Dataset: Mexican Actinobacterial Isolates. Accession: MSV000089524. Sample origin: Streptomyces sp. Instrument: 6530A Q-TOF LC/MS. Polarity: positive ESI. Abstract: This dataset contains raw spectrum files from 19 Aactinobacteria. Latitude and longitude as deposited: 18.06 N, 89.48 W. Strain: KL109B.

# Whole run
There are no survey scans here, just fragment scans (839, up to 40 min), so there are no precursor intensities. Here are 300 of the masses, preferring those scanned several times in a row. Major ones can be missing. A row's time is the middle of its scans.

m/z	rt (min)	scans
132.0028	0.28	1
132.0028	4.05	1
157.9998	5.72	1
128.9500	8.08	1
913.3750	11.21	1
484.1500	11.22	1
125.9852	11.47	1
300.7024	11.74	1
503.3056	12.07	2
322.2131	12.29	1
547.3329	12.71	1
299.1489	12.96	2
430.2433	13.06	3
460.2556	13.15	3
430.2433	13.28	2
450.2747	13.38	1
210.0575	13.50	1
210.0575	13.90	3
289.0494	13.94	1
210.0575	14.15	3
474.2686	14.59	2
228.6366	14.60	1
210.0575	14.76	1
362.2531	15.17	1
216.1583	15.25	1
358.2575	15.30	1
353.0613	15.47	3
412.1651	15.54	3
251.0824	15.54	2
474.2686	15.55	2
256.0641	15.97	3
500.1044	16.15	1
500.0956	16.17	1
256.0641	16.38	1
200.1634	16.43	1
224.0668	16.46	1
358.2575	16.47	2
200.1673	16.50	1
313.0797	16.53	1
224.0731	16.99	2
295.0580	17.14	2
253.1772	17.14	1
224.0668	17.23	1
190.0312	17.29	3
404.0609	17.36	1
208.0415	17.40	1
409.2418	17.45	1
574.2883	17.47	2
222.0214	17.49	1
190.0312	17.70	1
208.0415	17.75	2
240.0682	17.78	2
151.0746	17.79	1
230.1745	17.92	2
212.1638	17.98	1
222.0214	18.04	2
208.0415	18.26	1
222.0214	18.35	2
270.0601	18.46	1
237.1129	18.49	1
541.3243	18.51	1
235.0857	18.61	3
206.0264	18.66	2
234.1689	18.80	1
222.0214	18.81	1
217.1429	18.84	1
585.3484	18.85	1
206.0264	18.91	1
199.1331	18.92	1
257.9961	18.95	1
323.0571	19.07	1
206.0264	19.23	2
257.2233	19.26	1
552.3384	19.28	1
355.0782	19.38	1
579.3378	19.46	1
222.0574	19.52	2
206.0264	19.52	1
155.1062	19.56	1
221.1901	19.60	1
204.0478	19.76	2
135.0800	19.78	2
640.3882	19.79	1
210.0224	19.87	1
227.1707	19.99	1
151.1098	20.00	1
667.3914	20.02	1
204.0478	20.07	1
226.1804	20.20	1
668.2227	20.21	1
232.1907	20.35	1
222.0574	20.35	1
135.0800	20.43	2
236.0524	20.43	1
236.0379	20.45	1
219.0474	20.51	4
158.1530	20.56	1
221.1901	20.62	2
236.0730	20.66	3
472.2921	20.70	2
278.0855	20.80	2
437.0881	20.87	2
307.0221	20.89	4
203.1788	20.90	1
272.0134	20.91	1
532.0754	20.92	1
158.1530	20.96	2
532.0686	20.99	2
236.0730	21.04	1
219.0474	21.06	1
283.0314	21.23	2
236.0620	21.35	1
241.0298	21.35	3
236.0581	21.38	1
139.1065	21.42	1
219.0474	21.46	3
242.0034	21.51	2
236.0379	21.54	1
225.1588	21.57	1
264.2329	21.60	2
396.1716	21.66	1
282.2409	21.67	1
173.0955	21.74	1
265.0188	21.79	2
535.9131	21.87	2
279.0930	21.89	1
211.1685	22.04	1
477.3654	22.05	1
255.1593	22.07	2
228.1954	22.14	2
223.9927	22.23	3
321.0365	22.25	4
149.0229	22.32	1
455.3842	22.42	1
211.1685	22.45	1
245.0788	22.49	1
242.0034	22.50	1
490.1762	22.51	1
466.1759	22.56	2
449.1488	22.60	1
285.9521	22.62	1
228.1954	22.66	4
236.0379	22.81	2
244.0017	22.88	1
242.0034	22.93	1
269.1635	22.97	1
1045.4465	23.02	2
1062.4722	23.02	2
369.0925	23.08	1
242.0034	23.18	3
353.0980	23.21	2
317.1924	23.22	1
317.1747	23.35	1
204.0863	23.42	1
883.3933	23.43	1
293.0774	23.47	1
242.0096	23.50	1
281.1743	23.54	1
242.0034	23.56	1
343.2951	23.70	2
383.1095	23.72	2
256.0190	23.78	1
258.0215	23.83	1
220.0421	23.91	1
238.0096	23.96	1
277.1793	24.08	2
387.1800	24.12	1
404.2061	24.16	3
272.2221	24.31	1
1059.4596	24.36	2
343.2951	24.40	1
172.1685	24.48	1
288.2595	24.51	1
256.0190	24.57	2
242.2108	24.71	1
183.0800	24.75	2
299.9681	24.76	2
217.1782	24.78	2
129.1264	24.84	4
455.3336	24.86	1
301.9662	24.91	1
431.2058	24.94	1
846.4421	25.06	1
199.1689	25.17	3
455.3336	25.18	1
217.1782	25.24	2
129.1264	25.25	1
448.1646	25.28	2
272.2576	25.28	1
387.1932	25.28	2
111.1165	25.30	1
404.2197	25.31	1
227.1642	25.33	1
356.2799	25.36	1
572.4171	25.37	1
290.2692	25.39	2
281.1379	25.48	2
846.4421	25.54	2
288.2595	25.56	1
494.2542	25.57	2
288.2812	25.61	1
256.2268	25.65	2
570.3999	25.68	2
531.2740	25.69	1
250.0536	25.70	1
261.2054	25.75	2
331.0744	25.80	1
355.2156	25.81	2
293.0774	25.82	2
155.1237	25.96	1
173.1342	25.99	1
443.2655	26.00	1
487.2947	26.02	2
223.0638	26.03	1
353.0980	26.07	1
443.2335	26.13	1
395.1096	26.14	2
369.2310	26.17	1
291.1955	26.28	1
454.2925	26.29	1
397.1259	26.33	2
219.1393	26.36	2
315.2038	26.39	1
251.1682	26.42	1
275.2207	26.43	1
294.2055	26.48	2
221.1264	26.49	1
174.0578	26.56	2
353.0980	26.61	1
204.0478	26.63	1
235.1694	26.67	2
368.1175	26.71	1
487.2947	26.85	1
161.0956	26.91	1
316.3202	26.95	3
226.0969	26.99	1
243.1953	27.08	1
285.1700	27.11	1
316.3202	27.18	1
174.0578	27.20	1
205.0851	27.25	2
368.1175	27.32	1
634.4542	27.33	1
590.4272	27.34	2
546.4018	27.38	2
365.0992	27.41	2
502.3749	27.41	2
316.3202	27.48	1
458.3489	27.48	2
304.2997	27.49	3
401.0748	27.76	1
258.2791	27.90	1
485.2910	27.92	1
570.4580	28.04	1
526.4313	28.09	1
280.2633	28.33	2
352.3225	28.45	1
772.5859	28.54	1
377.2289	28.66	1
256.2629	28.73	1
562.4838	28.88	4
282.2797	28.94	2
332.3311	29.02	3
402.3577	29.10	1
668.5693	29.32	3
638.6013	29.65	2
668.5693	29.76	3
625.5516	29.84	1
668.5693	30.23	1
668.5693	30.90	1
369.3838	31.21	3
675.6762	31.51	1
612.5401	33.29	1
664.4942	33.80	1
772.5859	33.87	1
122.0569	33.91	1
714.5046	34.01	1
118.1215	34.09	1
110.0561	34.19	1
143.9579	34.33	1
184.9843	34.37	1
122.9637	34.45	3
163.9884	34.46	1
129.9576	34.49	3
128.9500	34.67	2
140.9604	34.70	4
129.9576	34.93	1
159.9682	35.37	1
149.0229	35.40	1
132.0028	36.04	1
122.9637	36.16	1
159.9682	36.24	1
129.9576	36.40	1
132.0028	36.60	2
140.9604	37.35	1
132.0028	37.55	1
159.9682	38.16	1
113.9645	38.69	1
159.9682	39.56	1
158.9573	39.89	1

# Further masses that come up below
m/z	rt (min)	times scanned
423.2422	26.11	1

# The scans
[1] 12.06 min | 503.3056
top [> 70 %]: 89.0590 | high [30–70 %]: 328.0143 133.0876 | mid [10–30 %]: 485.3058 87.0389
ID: Tentatively undecaethylene glycol, OCCOCCOCCOCCOCCOCCOCCOCCOCCOCCOCCO (C22H46O12, [M+H]+). Likely class: Organooxygen compounds.
Peak assignments:
- 133.0876 C6H13O3+
- 89.0590 C4H9O2+
Ranked candidates for C22H46O12 [M+H]+:
- undecaethylene glycol, OCCOCCOCCOCCOCCOCCOCCOCCOCCOCCOCCO: 65%
- none of these: 35%

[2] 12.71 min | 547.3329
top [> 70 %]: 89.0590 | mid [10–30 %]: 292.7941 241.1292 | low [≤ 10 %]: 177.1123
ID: Tentatively dodecaethylene glycol, OCCOCCOCCOCCOCCOCCOCCOCCOCCOCCOCCOCCO (C24H50O13, [M+H]+). Likely class: Organooxygen compounds.
Peak assignments:
- 241.1292 C9H21O7+
- 177.1123 C8H17O4+
- 89.0590 C4H9O2+
Ranked candidates for C24H50O13 [M+H]+:
- dodecaethylene glycol, OCCOCCOCCOCCOCCOCCOCCOCCOCCOCCOCCOCCO: 65%
- none of these: 35%

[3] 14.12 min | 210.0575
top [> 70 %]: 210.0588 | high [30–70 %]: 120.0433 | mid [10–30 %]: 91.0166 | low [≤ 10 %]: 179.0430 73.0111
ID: Tentatively Aerugine, OCC1CSC(c2ccccc2O)=N1 (C10H11NO2S, [M+H]+).
Peak assignments:
- 210.0588 C10H12NO2S+ (precursor)
- 120.0433 C7H6NO+ loss of C3H6OS
- 73.0111 C3H5S+
Ranked candidates for C10H11NO2S [M+H]+:
- Aerugine, OCC1CSC(c2ccccc2O)=N1: 65%
- none of these: 35%

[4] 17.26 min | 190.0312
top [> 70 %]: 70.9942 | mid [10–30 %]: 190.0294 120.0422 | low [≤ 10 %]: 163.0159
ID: [M+H-H2O]+ of C10H9NO2S, probably Aeruginol, OCc1csc(-c2ccccc2O)n1.
Peak assignments:
- 70.9942 C3H3S+
Ranked candidates for C10H9NO2S [M+H-H2O]+:
- Aeruginol, OCc1csc(-c2ccccc2O)n1: 79%
- none of these: 21%

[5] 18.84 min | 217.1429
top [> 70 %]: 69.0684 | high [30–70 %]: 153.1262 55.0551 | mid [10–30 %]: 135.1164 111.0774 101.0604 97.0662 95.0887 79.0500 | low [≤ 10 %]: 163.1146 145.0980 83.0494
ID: [M+H]+ of C11H20O4; a weak lead is Undecanedioic acid, O=C(O)CCCCCCCCCC(=O)O or something close to it.
Peak assignments:
- 153.1262 C10H17O+ loss of CH2O2 + H2O
- 135.1164 C10H15+
- 101.0604 C5H9O2+
- 97.0662 C6H9O+
- 83.0494 C5H7O+
- 69.0684 C5H9+
- 55.0551 C4H7+
Ranked candidates for C11H20O4 [M+H]+:
- Undecanedioic acid, O=C(O)CCCCCCCCCC(=O)O: 44%
- none of these: 56%

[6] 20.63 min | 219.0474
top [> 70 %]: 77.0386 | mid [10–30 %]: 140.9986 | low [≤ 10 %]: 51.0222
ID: [M+H]+ of C12H10O2S: Diphenylsulfone, O=S(=O)(c1ccccc1)c1ccccc1. Likely class: Benzene and substituted derivatives.
Peak assignments:
- 140.9986 C6H5O2S+ loss of C6H6
- 77.0386 C6H5+ phenyl
- 51.0222 C4H3+
Ranked candidates for C12H10O2S [M+H]+:
- Diphenylsulfone, O=S(=O)(c1ccccc1)c1ccccc1: 93%
- none of these: 7%

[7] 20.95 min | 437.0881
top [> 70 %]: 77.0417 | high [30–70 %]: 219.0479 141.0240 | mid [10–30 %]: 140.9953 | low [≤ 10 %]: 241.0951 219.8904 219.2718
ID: [2M+H]+ of C12H10O2S, probably Diphenylsulfone, O=S(=O)(c1ccccc1)c1ccccc1. This ion alone may not settle the call.
Peak assignments:
- 77.0417 C3H9S+

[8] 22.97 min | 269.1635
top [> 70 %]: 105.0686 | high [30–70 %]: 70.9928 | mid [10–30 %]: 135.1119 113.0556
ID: [M+H]+ of C17H20N2O; a weak lead is 1,3-Diphenethylurea, O=C(NCCc1ccccc1)NCCc1ccccc1 or something close to it. Likely class: Benzene and substituted derivatives. A better scan would help confirm this.
Peak assignments:
- 105.0686 C8H9+
Ranked candidates for C17H20N2O [M+H]+:
- 1,3-Diphenethylurea, O=C(NCCc1ccccc1)NCCc1ccccc1: 44%
- none of these: 56%

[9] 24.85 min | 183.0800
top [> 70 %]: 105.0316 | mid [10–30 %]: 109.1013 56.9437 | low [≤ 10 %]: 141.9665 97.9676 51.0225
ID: Tentatively Benzophenone, O=C(c1ccccc1)c1ccccc1 (C13H10O, [M+H]+). Likely class: Benzene and substituted derivatives.
Peak assignments:
- 105.0316 C7H5O+ loss of C6H6
- 51.0225 C4H3+
Ranked candidates for C13H10O [M+H]+:
- Benzophenone, O=C(c1ccccc1)c1ccccc1: 69%
- 1-phenylhepta-2,4-diyn-1-one, CCC#CC#CC(=O)c1ccccc1: 6%
- 2-cyclopenta-2,4-dien-1-ylidene-1-phenylethanone, O=C(C=C1C=CC=C1)c1ccccc1: 5%
- C=C1C=CC=C1C(=O)c1ccccc1 (in silico): 3%
- none of these: 17%

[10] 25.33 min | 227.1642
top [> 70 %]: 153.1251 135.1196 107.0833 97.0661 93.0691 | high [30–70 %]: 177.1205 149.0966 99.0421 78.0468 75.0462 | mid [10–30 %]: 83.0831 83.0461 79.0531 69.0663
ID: [M+H]+ of C13H22O3; a weak lead is Methyl dihydrojasmonate, CCCCCC1C(=O)CCC1CC(=O)OC or something close to it. Some main peaks are unassigned, so the spectrum may be mixed.

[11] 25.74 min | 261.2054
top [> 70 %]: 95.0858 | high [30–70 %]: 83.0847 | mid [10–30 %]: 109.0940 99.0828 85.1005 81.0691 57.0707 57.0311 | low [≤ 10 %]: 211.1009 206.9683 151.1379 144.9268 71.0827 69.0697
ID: A weak lead: MG 11:0, C14H28O4, [M+H]+.
Peak assignments:
- 95.0858 C7H11+
- 85.1005 C6H13+
- 83.0847 C6H11+
- 81.0691 C6H9+
- 69.0697 C5H9+
- 57.0707 C4H9+

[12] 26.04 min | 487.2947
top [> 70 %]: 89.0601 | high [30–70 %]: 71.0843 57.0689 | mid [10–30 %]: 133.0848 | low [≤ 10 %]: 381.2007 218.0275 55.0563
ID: [M+H]+ of C22H46O9S; a weak lead is C12-alkyl-5-ethoxy-sulfate, CCCCCCCCCCCCOCCOCCOCCOCCOCCOS(=O)(=O)O or something close to it. Likely class: Organic sulfuric acids and derivatives.
Peak assignments:
- 133.0848 C6H13O3+
- 89.0601 C4H9O2+
- 71.0843 C5H11+
- 57.0689 C4H9+

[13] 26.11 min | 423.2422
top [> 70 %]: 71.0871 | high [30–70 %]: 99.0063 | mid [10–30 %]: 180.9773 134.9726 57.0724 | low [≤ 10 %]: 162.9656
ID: Tentatively Docusate, CCCCC(CC)COC(=O)CC(C(=O)OCC(CC)CCCC)S(=O)(=O)O (C20H38O7S, [M+H]+). Likely class: Fatty Acyls.
Peak assignments:
- 134.9726 C3H3O4S+
- 99.0063 C4H3O3+
- 71.0871 C5H11+
Ranked candidates for C20H38O7S [M+H]+:
- Docusate, CCCCC(CC)COC(=O)CC(C(=O)OCC(CC)CCCC)S(=O)(=O)O: 55%
- 1,4-dioctoxy-1,4-dioxobutane-2-sulfonic acid, CCCCCCCCOC(=O)CC(C(=O)OCCCCCCCC)S(=O)(=O)O: 6%
- 1,4-bis(2,2-dimethylhexoxy)-1,4-dioxobutane-2-sulfonic acid, CCCCC(C)(C)COC(=O)CC(C(=O)OCC(C)(C)CCCC)S(=O)(=O)O: 4%
- 1,4-di(octan-2-yloxy)-1,4-dioxobutane-2-sulfonic acid, CCCCCCC(C)OC(=O)CC(C(=O)OC(C)CCCCCC)S(=O)(=O)O: 4%
- CC(COC(=O)CC(C(=O)OCC(C)CC(C)(C)C)S(=O)(=O)O)CC(C)(C)C: 4%
- none of these: 27%

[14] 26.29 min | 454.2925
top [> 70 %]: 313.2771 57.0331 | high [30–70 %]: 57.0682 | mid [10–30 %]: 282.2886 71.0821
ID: LPE 16:0, C21H44NO7P, [M+H]+; lysophosphatidylethanolamine by its class-specific fragments.
Peak assignments:
- 57.0682 C4H9+
- 57.0331 C3H5O+

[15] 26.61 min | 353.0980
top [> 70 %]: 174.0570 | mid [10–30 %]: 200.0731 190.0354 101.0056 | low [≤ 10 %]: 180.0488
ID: [M+H]+ of C16H20N2O3S2; a weak lead is CCOC(=O)C1CSC(C2CSC(c3ccccc3O)=N2)N1C or something close to it. Likely class: Carboxylic acids and derivatives.
Peak assignments:
- 200.0731 C9H14NO2S+
- 190.0354 C7H12NOS2+
- 174.0570 C7H12NO2S+
- 101.0056 C4H5OS+
Ranked candidates for C16H20N2O3S2 [M+H]+:
- CCOC(=O)C1CSC(C2CSC(c3ccccc3O)=N2)N1C: 27%
- Watasemycin B, CC1SC(c2ccccc2O)=NC1C1SCC(C)(C(=O)O)N1C: 9%
- COC(=O)C1(C)CSC(C2CSC(c3ccccc3O)=N2)N1C (in silico): 7%
- none of these: 57%

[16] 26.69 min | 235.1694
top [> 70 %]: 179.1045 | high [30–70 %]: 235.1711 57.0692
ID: [M+H]+ of C15H22O2; a weak lead is 3,5-Ditert-butyl-4-hydroxybenzaldehyde, CC(C)(C)c1cc(C=O)cc(C(C)(C)C)c1O or something close to it.
Peak assignments:
- 235.1711 C15H23O2+ (precursor)
- 179.1045 C11H15O2+ loss of C4H8
- 57.0692 C4H9+
Ranked candidates for C15H22O2 [M+H]+:
- 3,5-Ditert-butyl-4-hydroxybenzaldehyde, CC(C)(C)c1cc(C=O)cc(C(C)(C)C)c1O: 32%
- 3,5-Di-tert-butylsalicylaldehyde, CC(C)(C)c1cc(C=O)c(O)c(C(C)(C)C)c1: 8%
- none of these: 60%

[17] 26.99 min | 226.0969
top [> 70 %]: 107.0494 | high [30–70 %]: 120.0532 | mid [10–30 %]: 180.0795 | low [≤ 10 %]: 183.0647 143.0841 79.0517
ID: C13H11N3O, seen as [M+H]+. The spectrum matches Drometrizole, c1cccc2nn(-c3cc(C)ccc3O)nc12 (MSI level 2).
Peak assignments:
- 143.0841 C11H11+ loss of C2HN3O
- 107.0494 C7H7O+

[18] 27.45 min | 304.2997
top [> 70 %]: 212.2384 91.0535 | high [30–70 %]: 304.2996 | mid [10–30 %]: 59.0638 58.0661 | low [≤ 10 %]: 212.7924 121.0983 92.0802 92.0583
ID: [M]+ of C21H38N: Benzododecinium, CCCCCCCCCCCC[N+](C)(C)Cc1ccccc1, or an isomer much like it. Likely class: Benzene and substituted derivatives.
Peak assignments:
- 304.2996 C21H38N+ (precursor)
- 212.2384 C14H30N+ loss of C7H8
- 91.0535 C7H7+
- 58.0661 C3H8N+

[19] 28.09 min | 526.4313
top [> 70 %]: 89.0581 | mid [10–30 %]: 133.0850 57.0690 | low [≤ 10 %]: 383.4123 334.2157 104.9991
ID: [M+NH4]+ of C27H56O8; a weak lead is CCCCCCCCCCCCCOCCOCCOCCOCCOCCOCCOCCO or something close to it. Likely class: Organooxygen compounds.
Peak assignments:
- 57.0690 C4H9+

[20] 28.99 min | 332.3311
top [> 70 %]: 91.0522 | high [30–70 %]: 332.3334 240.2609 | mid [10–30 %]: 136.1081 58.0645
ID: [M]+ of C23H42N; probably Benzyl-dimethyl-tetradecylammonium, CCCCCCCCCCCCCC[N+](C)(C)Cc1ccccc1 or a near isomer. Likely class: Benzene and substituted derivatives. A better scan would help confirm this.
Peak assignments:
- 332.3334 C23H42N+ (precursor)
- 91.0522 C7H7+
- 58.0645 C3H8N+
Ranked candidates for C23H42N [M]+:
- Benzyl-dimethyl-tetradecylammonium, CCCCCCCCCCCCCC[N+](C)(C)Cc1ccccc1: 41%
- benzyl-(2-ethyldodecyl)-dimethylazanium, CCCCCCCCCCC(CC)C[N+](C)(C)Cc1ccccc1: 4%
- benzyl-dimethyl-(2-methyltridecyl)azanium, CCCCCCCCCCCC(C)C[N+](C)(C)Cc1ccccc1: 3%
- benzyl-dimethyl-(2-pentylnonyl)azanium, CCCCCCCC(CCCCC)C[N+](C)(C)Cc1ccccc1: 3%
- none of these: 49%

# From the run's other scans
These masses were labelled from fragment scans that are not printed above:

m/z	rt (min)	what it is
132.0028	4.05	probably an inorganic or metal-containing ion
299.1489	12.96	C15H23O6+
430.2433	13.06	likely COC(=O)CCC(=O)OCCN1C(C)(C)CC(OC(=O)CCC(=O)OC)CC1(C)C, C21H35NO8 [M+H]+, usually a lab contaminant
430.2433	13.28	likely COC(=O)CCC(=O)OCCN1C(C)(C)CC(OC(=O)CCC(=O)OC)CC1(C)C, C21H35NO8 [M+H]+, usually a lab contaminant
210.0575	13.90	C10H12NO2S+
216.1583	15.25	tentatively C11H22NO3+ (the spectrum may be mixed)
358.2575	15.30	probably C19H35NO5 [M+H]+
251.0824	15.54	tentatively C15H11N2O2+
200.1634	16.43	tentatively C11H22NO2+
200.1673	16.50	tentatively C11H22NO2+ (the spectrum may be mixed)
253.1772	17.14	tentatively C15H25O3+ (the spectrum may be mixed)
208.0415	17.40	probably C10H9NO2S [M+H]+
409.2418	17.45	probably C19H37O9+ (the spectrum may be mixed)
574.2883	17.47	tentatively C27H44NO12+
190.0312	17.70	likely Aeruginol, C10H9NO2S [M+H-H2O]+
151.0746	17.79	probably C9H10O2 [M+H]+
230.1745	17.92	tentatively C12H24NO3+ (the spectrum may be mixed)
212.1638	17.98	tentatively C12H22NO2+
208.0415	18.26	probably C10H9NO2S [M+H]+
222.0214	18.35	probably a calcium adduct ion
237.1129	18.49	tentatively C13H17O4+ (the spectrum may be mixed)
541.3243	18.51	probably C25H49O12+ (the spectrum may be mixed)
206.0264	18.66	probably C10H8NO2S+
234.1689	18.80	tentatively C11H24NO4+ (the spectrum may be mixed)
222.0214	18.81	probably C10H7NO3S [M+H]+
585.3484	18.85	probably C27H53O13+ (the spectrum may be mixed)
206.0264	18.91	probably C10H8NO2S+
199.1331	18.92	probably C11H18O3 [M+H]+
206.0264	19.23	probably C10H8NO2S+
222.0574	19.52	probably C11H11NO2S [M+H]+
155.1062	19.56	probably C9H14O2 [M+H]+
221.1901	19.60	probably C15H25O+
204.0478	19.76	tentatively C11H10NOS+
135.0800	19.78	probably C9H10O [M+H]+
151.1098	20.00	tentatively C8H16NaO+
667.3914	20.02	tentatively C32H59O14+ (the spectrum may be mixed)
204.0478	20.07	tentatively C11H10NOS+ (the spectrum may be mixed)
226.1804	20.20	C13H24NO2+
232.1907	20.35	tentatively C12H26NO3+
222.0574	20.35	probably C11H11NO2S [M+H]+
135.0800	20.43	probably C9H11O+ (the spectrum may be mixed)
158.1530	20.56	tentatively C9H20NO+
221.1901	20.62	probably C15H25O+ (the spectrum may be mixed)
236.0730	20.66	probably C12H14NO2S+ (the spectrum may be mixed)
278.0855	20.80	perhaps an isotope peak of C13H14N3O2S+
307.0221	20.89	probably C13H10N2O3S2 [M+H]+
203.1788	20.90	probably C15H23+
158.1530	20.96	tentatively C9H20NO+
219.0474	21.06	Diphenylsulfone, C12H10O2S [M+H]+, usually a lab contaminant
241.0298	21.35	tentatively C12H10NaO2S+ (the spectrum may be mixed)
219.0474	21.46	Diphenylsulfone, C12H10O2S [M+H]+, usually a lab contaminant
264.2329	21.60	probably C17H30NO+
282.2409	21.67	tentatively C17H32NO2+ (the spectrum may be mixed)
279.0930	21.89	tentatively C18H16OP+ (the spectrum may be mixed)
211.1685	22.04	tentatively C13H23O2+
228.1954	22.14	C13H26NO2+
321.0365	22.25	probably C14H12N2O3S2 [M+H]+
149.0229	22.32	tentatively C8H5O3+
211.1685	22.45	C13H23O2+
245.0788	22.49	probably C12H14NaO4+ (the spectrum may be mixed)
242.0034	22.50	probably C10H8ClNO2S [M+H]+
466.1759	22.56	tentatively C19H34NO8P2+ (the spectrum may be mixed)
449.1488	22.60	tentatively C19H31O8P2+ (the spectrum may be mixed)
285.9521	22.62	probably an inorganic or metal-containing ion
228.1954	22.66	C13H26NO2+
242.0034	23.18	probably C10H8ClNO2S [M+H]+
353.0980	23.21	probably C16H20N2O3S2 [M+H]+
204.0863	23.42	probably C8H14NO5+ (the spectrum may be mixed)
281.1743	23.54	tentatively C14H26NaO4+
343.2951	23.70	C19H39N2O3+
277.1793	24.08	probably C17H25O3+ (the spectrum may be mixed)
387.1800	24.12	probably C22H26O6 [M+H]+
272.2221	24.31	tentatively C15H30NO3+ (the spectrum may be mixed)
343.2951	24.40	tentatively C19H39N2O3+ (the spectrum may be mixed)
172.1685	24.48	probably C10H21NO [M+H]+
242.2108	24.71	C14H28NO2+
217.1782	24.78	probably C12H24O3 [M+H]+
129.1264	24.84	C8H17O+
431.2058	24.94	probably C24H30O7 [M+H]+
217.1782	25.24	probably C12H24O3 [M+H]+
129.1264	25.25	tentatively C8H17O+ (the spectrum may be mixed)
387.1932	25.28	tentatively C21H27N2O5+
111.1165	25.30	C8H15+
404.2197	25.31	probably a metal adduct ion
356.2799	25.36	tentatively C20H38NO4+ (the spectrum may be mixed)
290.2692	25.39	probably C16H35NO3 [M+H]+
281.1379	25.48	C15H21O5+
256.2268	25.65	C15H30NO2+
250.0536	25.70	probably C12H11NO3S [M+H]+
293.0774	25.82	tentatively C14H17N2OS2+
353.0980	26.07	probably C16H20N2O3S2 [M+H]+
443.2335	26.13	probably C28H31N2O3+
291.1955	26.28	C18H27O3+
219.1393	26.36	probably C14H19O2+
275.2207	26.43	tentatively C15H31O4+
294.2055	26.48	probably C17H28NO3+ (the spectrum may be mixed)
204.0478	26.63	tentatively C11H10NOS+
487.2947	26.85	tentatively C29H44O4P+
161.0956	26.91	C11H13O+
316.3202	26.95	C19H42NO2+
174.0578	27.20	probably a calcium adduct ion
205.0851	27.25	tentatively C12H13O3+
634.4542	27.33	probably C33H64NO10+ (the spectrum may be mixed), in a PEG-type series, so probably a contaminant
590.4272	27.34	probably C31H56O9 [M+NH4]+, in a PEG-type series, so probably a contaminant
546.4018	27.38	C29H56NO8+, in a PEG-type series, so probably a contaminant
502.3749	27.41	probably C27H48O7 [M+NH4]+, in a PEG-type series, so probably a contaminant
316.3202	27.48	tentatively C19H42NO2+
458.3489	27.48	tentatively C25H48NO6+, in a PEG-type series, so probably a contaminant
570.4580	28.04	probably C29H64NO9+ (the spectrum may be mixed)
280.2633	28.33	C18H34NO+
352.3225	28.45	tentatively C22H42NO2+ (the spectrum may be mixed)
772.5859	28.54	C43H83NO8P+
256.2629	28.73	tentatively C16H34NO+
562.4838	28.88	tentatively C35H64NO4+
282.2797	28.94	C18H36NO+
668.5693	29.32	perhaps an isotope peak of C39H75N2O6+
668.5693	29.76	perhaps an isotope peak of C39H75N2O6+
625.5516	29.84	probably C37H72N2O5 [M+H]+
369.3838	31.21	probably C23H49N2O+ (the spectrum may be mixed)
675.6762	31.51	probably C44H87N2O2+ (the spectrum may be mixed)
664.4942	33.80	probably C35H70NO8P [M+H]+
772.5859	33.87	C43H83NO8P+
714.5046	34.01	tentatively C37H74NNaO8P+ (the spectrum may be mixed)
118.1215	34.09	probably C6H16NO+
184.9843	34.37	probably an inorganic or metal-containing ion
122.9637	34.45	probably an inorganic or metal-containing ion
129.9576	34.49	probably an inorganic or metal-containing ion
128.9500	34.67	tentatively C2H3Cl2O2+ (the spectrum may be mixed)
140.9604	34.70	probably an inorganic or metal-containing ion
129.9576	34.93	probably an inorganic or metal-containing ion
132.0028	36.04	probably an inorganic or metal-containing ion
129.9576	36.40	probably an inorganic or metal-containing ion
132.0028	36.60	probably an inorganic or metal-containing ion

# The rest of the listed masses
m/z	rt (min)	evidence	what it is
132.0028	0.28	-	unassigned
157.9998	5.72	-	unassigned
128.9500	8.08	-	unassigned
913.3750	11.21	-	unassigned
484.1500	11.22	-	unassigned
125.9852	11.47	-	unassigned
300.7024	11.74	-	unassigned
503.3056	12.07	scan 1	tentatively undecaethylene glycol, C22H46O12 [M+H]+, usually a lab contaminant
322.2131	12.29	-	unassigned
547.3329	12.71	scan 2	tentatively dodecaethylene glycol, C24H50O13 [M+H]+, usually a lab contaminant
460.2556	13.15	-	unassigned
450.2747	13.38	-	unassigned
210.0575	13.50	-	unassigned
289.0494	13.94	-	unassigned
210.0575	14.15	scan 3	tentatively Aerugine, C10H11NO2S [M+H]+
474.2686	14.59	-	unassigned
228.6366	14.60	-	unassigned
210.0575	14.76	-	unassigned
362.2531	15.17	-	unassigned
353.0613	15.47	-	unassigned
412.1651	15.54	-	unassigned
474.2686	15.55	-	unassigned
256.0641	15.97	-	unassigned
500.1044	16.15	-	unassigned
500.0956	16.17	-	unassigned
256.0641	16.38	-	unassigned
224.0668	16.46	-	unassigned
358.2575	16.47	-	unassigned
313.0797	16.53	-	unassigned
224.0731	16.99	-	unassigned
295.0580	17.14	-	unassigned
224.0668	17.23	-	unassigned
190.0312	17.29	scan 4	likely Aeruginol, C10H9NO2S [M+H-H2O]+
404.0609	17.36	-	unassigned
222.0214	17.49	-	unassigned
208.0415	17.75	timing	probably [M+H]+ of the molecule that gives 190.0312 (likely Aeruginol)
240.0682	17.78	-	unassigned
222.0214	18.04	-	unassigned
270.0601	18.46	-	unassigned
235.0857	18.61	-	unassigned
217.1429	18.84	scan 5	tentatively Undecanedioic acid or an isomer, C11H20O4 [M+H]+
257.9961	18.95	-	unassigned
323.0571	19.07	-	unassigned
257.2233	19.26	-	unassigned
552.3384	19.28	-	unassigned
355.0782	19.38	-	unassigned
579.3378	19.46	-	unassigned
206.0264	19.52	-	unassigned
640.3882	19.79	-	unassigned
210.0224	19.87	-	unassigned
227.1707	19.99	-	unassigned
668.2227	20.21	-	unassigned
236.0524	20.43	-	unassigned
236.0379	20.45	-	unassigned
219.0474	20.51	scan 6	Diphenylsulfone, C12H10O2S [M+H]+, usually a lab contaminant
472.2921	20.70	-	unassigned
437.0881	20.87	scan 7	likely Diphenylsulfone, C12H10O2S [2M+H]+, usually a lab contaminant
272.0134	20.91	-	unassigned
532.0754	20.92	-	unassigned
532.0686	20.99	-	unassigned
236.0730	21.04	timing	probably [M+NH4]+ of the molecule that gives 219.0474 (Diphenylsulfone), usually a lab contaminant
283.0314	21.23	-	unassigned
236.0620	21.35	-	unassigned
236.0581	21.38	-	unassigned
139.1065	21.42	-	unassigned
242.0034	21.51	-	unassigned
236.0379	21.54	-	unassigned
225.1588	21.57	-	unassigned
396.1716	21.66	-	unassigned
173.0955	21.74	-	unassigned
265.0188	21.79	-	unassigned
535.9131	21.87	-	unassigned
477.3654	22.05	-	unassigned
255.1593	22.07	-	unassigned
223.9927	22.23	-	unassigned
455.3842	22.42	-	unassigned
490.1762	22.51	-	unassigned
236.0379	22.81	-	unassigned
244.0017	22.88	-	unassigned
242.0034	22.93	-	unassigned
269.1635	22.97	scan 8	tentatively 1,3-Diphenethylurea or an isomer, C17H20N2O [M+H]+
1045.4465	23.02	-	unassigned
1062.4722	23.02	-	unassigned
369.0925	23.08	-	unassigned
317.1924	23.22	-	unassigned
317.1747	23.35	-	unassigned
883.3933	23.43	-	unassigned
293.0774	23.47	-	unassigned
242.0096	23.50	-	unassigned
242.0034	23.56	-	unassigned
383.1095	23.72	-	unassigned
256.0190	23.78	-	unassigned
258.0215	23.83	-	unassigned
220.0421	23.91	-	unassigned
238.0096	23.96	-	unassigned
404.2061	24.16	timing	probably [M+NH4]+ of the molecule that gives 387.1800 (C22H26O6)
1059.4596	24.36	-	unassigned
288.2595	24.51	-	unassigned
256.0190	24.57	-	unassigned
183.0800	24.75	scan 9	tentatively Benzophenone, C13H10O [M+H]+, usually a lab contaminant
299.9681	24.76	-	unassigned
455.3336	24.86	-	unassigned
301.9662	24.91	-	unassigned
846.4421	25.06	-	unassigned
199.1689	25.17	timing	probably [M+H-H2O]+ of the molecule that gives 217.1782 (C12H24O3)
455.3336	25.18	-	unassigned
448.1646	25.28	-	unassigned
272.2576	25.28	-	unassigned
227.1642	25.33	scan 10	tentatively Methyl dihydrojasmonate or an isomer, C13H22O3 [M+H]+ (the spectrum may be mixed)
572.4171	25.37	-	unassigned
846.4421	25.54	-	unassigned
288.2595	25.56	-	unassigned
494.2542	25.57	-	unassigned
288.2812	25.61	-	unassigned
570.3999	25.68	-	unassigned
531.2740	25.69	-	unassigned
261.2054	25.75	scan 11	tentatively MG 11:0, C14H28O4 [M+H]+
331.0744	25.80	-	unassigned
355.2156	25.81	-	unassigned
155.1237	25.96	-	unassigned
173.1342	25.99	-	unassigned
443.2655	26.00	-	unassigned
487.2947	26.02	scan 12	tentatively C12-alkyl-5-ethoxy-sulfate or an isomer, C22H46O9S [M+H]+, usually a lab contaminant
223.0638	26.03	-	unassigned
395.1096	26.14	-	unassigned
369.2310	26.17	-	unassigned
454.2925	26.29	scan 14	LPE 16:0, C21H44NO7P [M+H]+
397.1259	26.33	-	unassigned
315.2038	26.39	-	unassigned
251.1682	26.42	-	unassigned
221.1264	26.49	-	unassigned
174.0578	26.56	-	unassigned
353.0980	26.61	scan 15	tentatively CCOC(=O)C1CSC(C2CSC(c3ccccc3O)=N2)N1C or an isomer, C16H20N2O3S2 [M+H]+
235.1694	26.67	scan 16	tentatively 3,5-Ditert-butyl-4-hydroxybenzaldehyde or an isomer, C15H22O2 [M+H]+, usually a lab contaminant
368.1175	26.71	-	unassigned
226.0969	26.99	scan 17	putatively Drometrizole, C13H11N3O [M+H]+, usually a lab contaminant
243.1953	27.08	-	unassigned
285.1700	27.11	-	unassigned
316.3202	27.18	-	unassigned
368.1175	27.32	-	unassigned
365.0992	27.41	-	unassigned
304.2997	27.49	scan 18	Benzododecinium or an isomer, C21H38N [M]+, usually a lab contaminant
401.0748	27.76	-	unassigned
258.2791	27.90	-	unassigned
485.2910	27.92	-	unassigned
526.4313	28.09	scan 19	tentatively CCCCCCCCCCCCCOCCOCCOCCOCCOCCOCCOCCO or an isomer, C27H56O8 [M+NH4]+, usually a lab contaminant
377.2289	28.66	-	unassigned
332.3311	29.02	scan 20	likely Benzyl-dimethyl-tetradecylammonium or an isomer, C23H42N [M]+, usually a lab contaminant
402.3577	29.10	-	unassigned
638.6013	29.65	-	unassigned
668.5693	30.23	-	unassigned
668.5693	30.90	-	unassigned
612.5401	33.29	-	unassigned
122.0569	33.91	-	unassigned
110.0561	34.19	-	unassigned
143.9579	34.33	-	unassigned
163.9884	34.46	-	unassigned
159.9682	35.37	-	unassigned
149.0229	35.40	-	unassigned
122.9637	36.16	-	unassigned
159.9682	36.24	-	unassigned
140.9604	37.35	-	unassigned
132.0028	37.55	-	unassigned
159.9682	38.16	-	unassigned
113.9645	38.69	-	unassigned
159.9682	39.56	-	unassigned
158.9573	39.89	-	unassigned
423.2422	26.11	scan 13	tentatively Docusate, C20H38O7S [M+H]+, usually a lab contaminant

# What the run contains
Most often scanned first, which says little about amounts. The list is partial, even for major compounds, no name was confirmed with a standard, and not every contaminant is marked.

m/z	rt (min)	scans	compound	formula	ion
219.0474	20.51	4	Diphenylsulfone, usually a lab contaminant	C12H10O2S	[M+H]+
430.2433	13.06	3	likely COC(=O)CCC(=O)OCCN1C(C)(C)CC(OC(=O)CCC(=O)OC)CC1(C)C, usually a lab contaminant	C21H35NO8	[M+H]+
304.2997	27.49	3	Benzododecinium or an isomer, usually a lab contaminant	C21H38N	[M]+
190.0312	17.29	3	likely Aeruginol	C10H9NO2S	[M+H-H2O]+
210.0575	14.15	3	tentatively Aerugine	C10H11NO2S	[M+H]+
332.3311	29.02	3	likely Benzyl-dimethyl-tetradecylammonium or an isomer, usually a lab contaminant	C23H42N	[M]+
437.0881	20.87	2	likely Diphenylsulfone, usually a lab contaminant	C12H10O2S	[2M+H]+
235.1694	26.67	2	tentatively 3,5-Ditert-butyl-4-hydroxybenzaldehyde or an isomer, usually a lab contaminant	C15H22O2	[M+H]+
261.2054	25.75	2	tentatively MG 11:0	C14H28O4	[M+H]+
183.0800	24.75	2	tentatively Benzophenone, usually a lab contaminant	C13H10O	[M+H]+
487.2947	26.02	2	tentatively C12-alkyl-5-ethoxy-sulfate or an isomer, usually a lab contaminant	C22H46O9S	[M+H]+
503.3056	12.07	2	tentatively undecaethylene glycol, usually a lab contaminant	C22H46O12	[M+H]+
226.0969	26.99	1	putatively Drometrizole, usually a lab contaminant	C13H11N3O	[M+H]+
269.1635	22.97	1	tentatively 1,3-Diphenethylurea or an isomer	C17H20N2O	[M+H]+
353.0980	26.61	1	tentatively CCOC(=O)C1CSC(C2CSC(c3ccccc3O)=N2)N1C or an isomer	C16H20N2O3S2	[M+H]+
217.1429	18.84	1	tentatively Undecanedioic acid or an isomer	C11H20O4	[M+H]+
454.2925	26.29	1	LPE 16:0	C21H44NO7P	[M+H]+
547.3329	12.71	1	tentatively dodecaethylene glycol, usually a lab contaminant	C24H50O13	[M+H]+
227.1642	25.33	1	tentatively Methyl dihydrojasmonate or an isomer (the spectrum may be mixed)	C13H22O3	[M+H]+
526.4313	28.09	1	tentatively CCCCCCCCCCCCCOCCOCCOCCOCCOCCOCCOCCO or an isomer, usually a lab contaminant	C27H56O8	[M+NH4]+
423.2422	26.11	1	tentatively Docusate, usually a lab contaminant	C20H38O7S	[M+H]+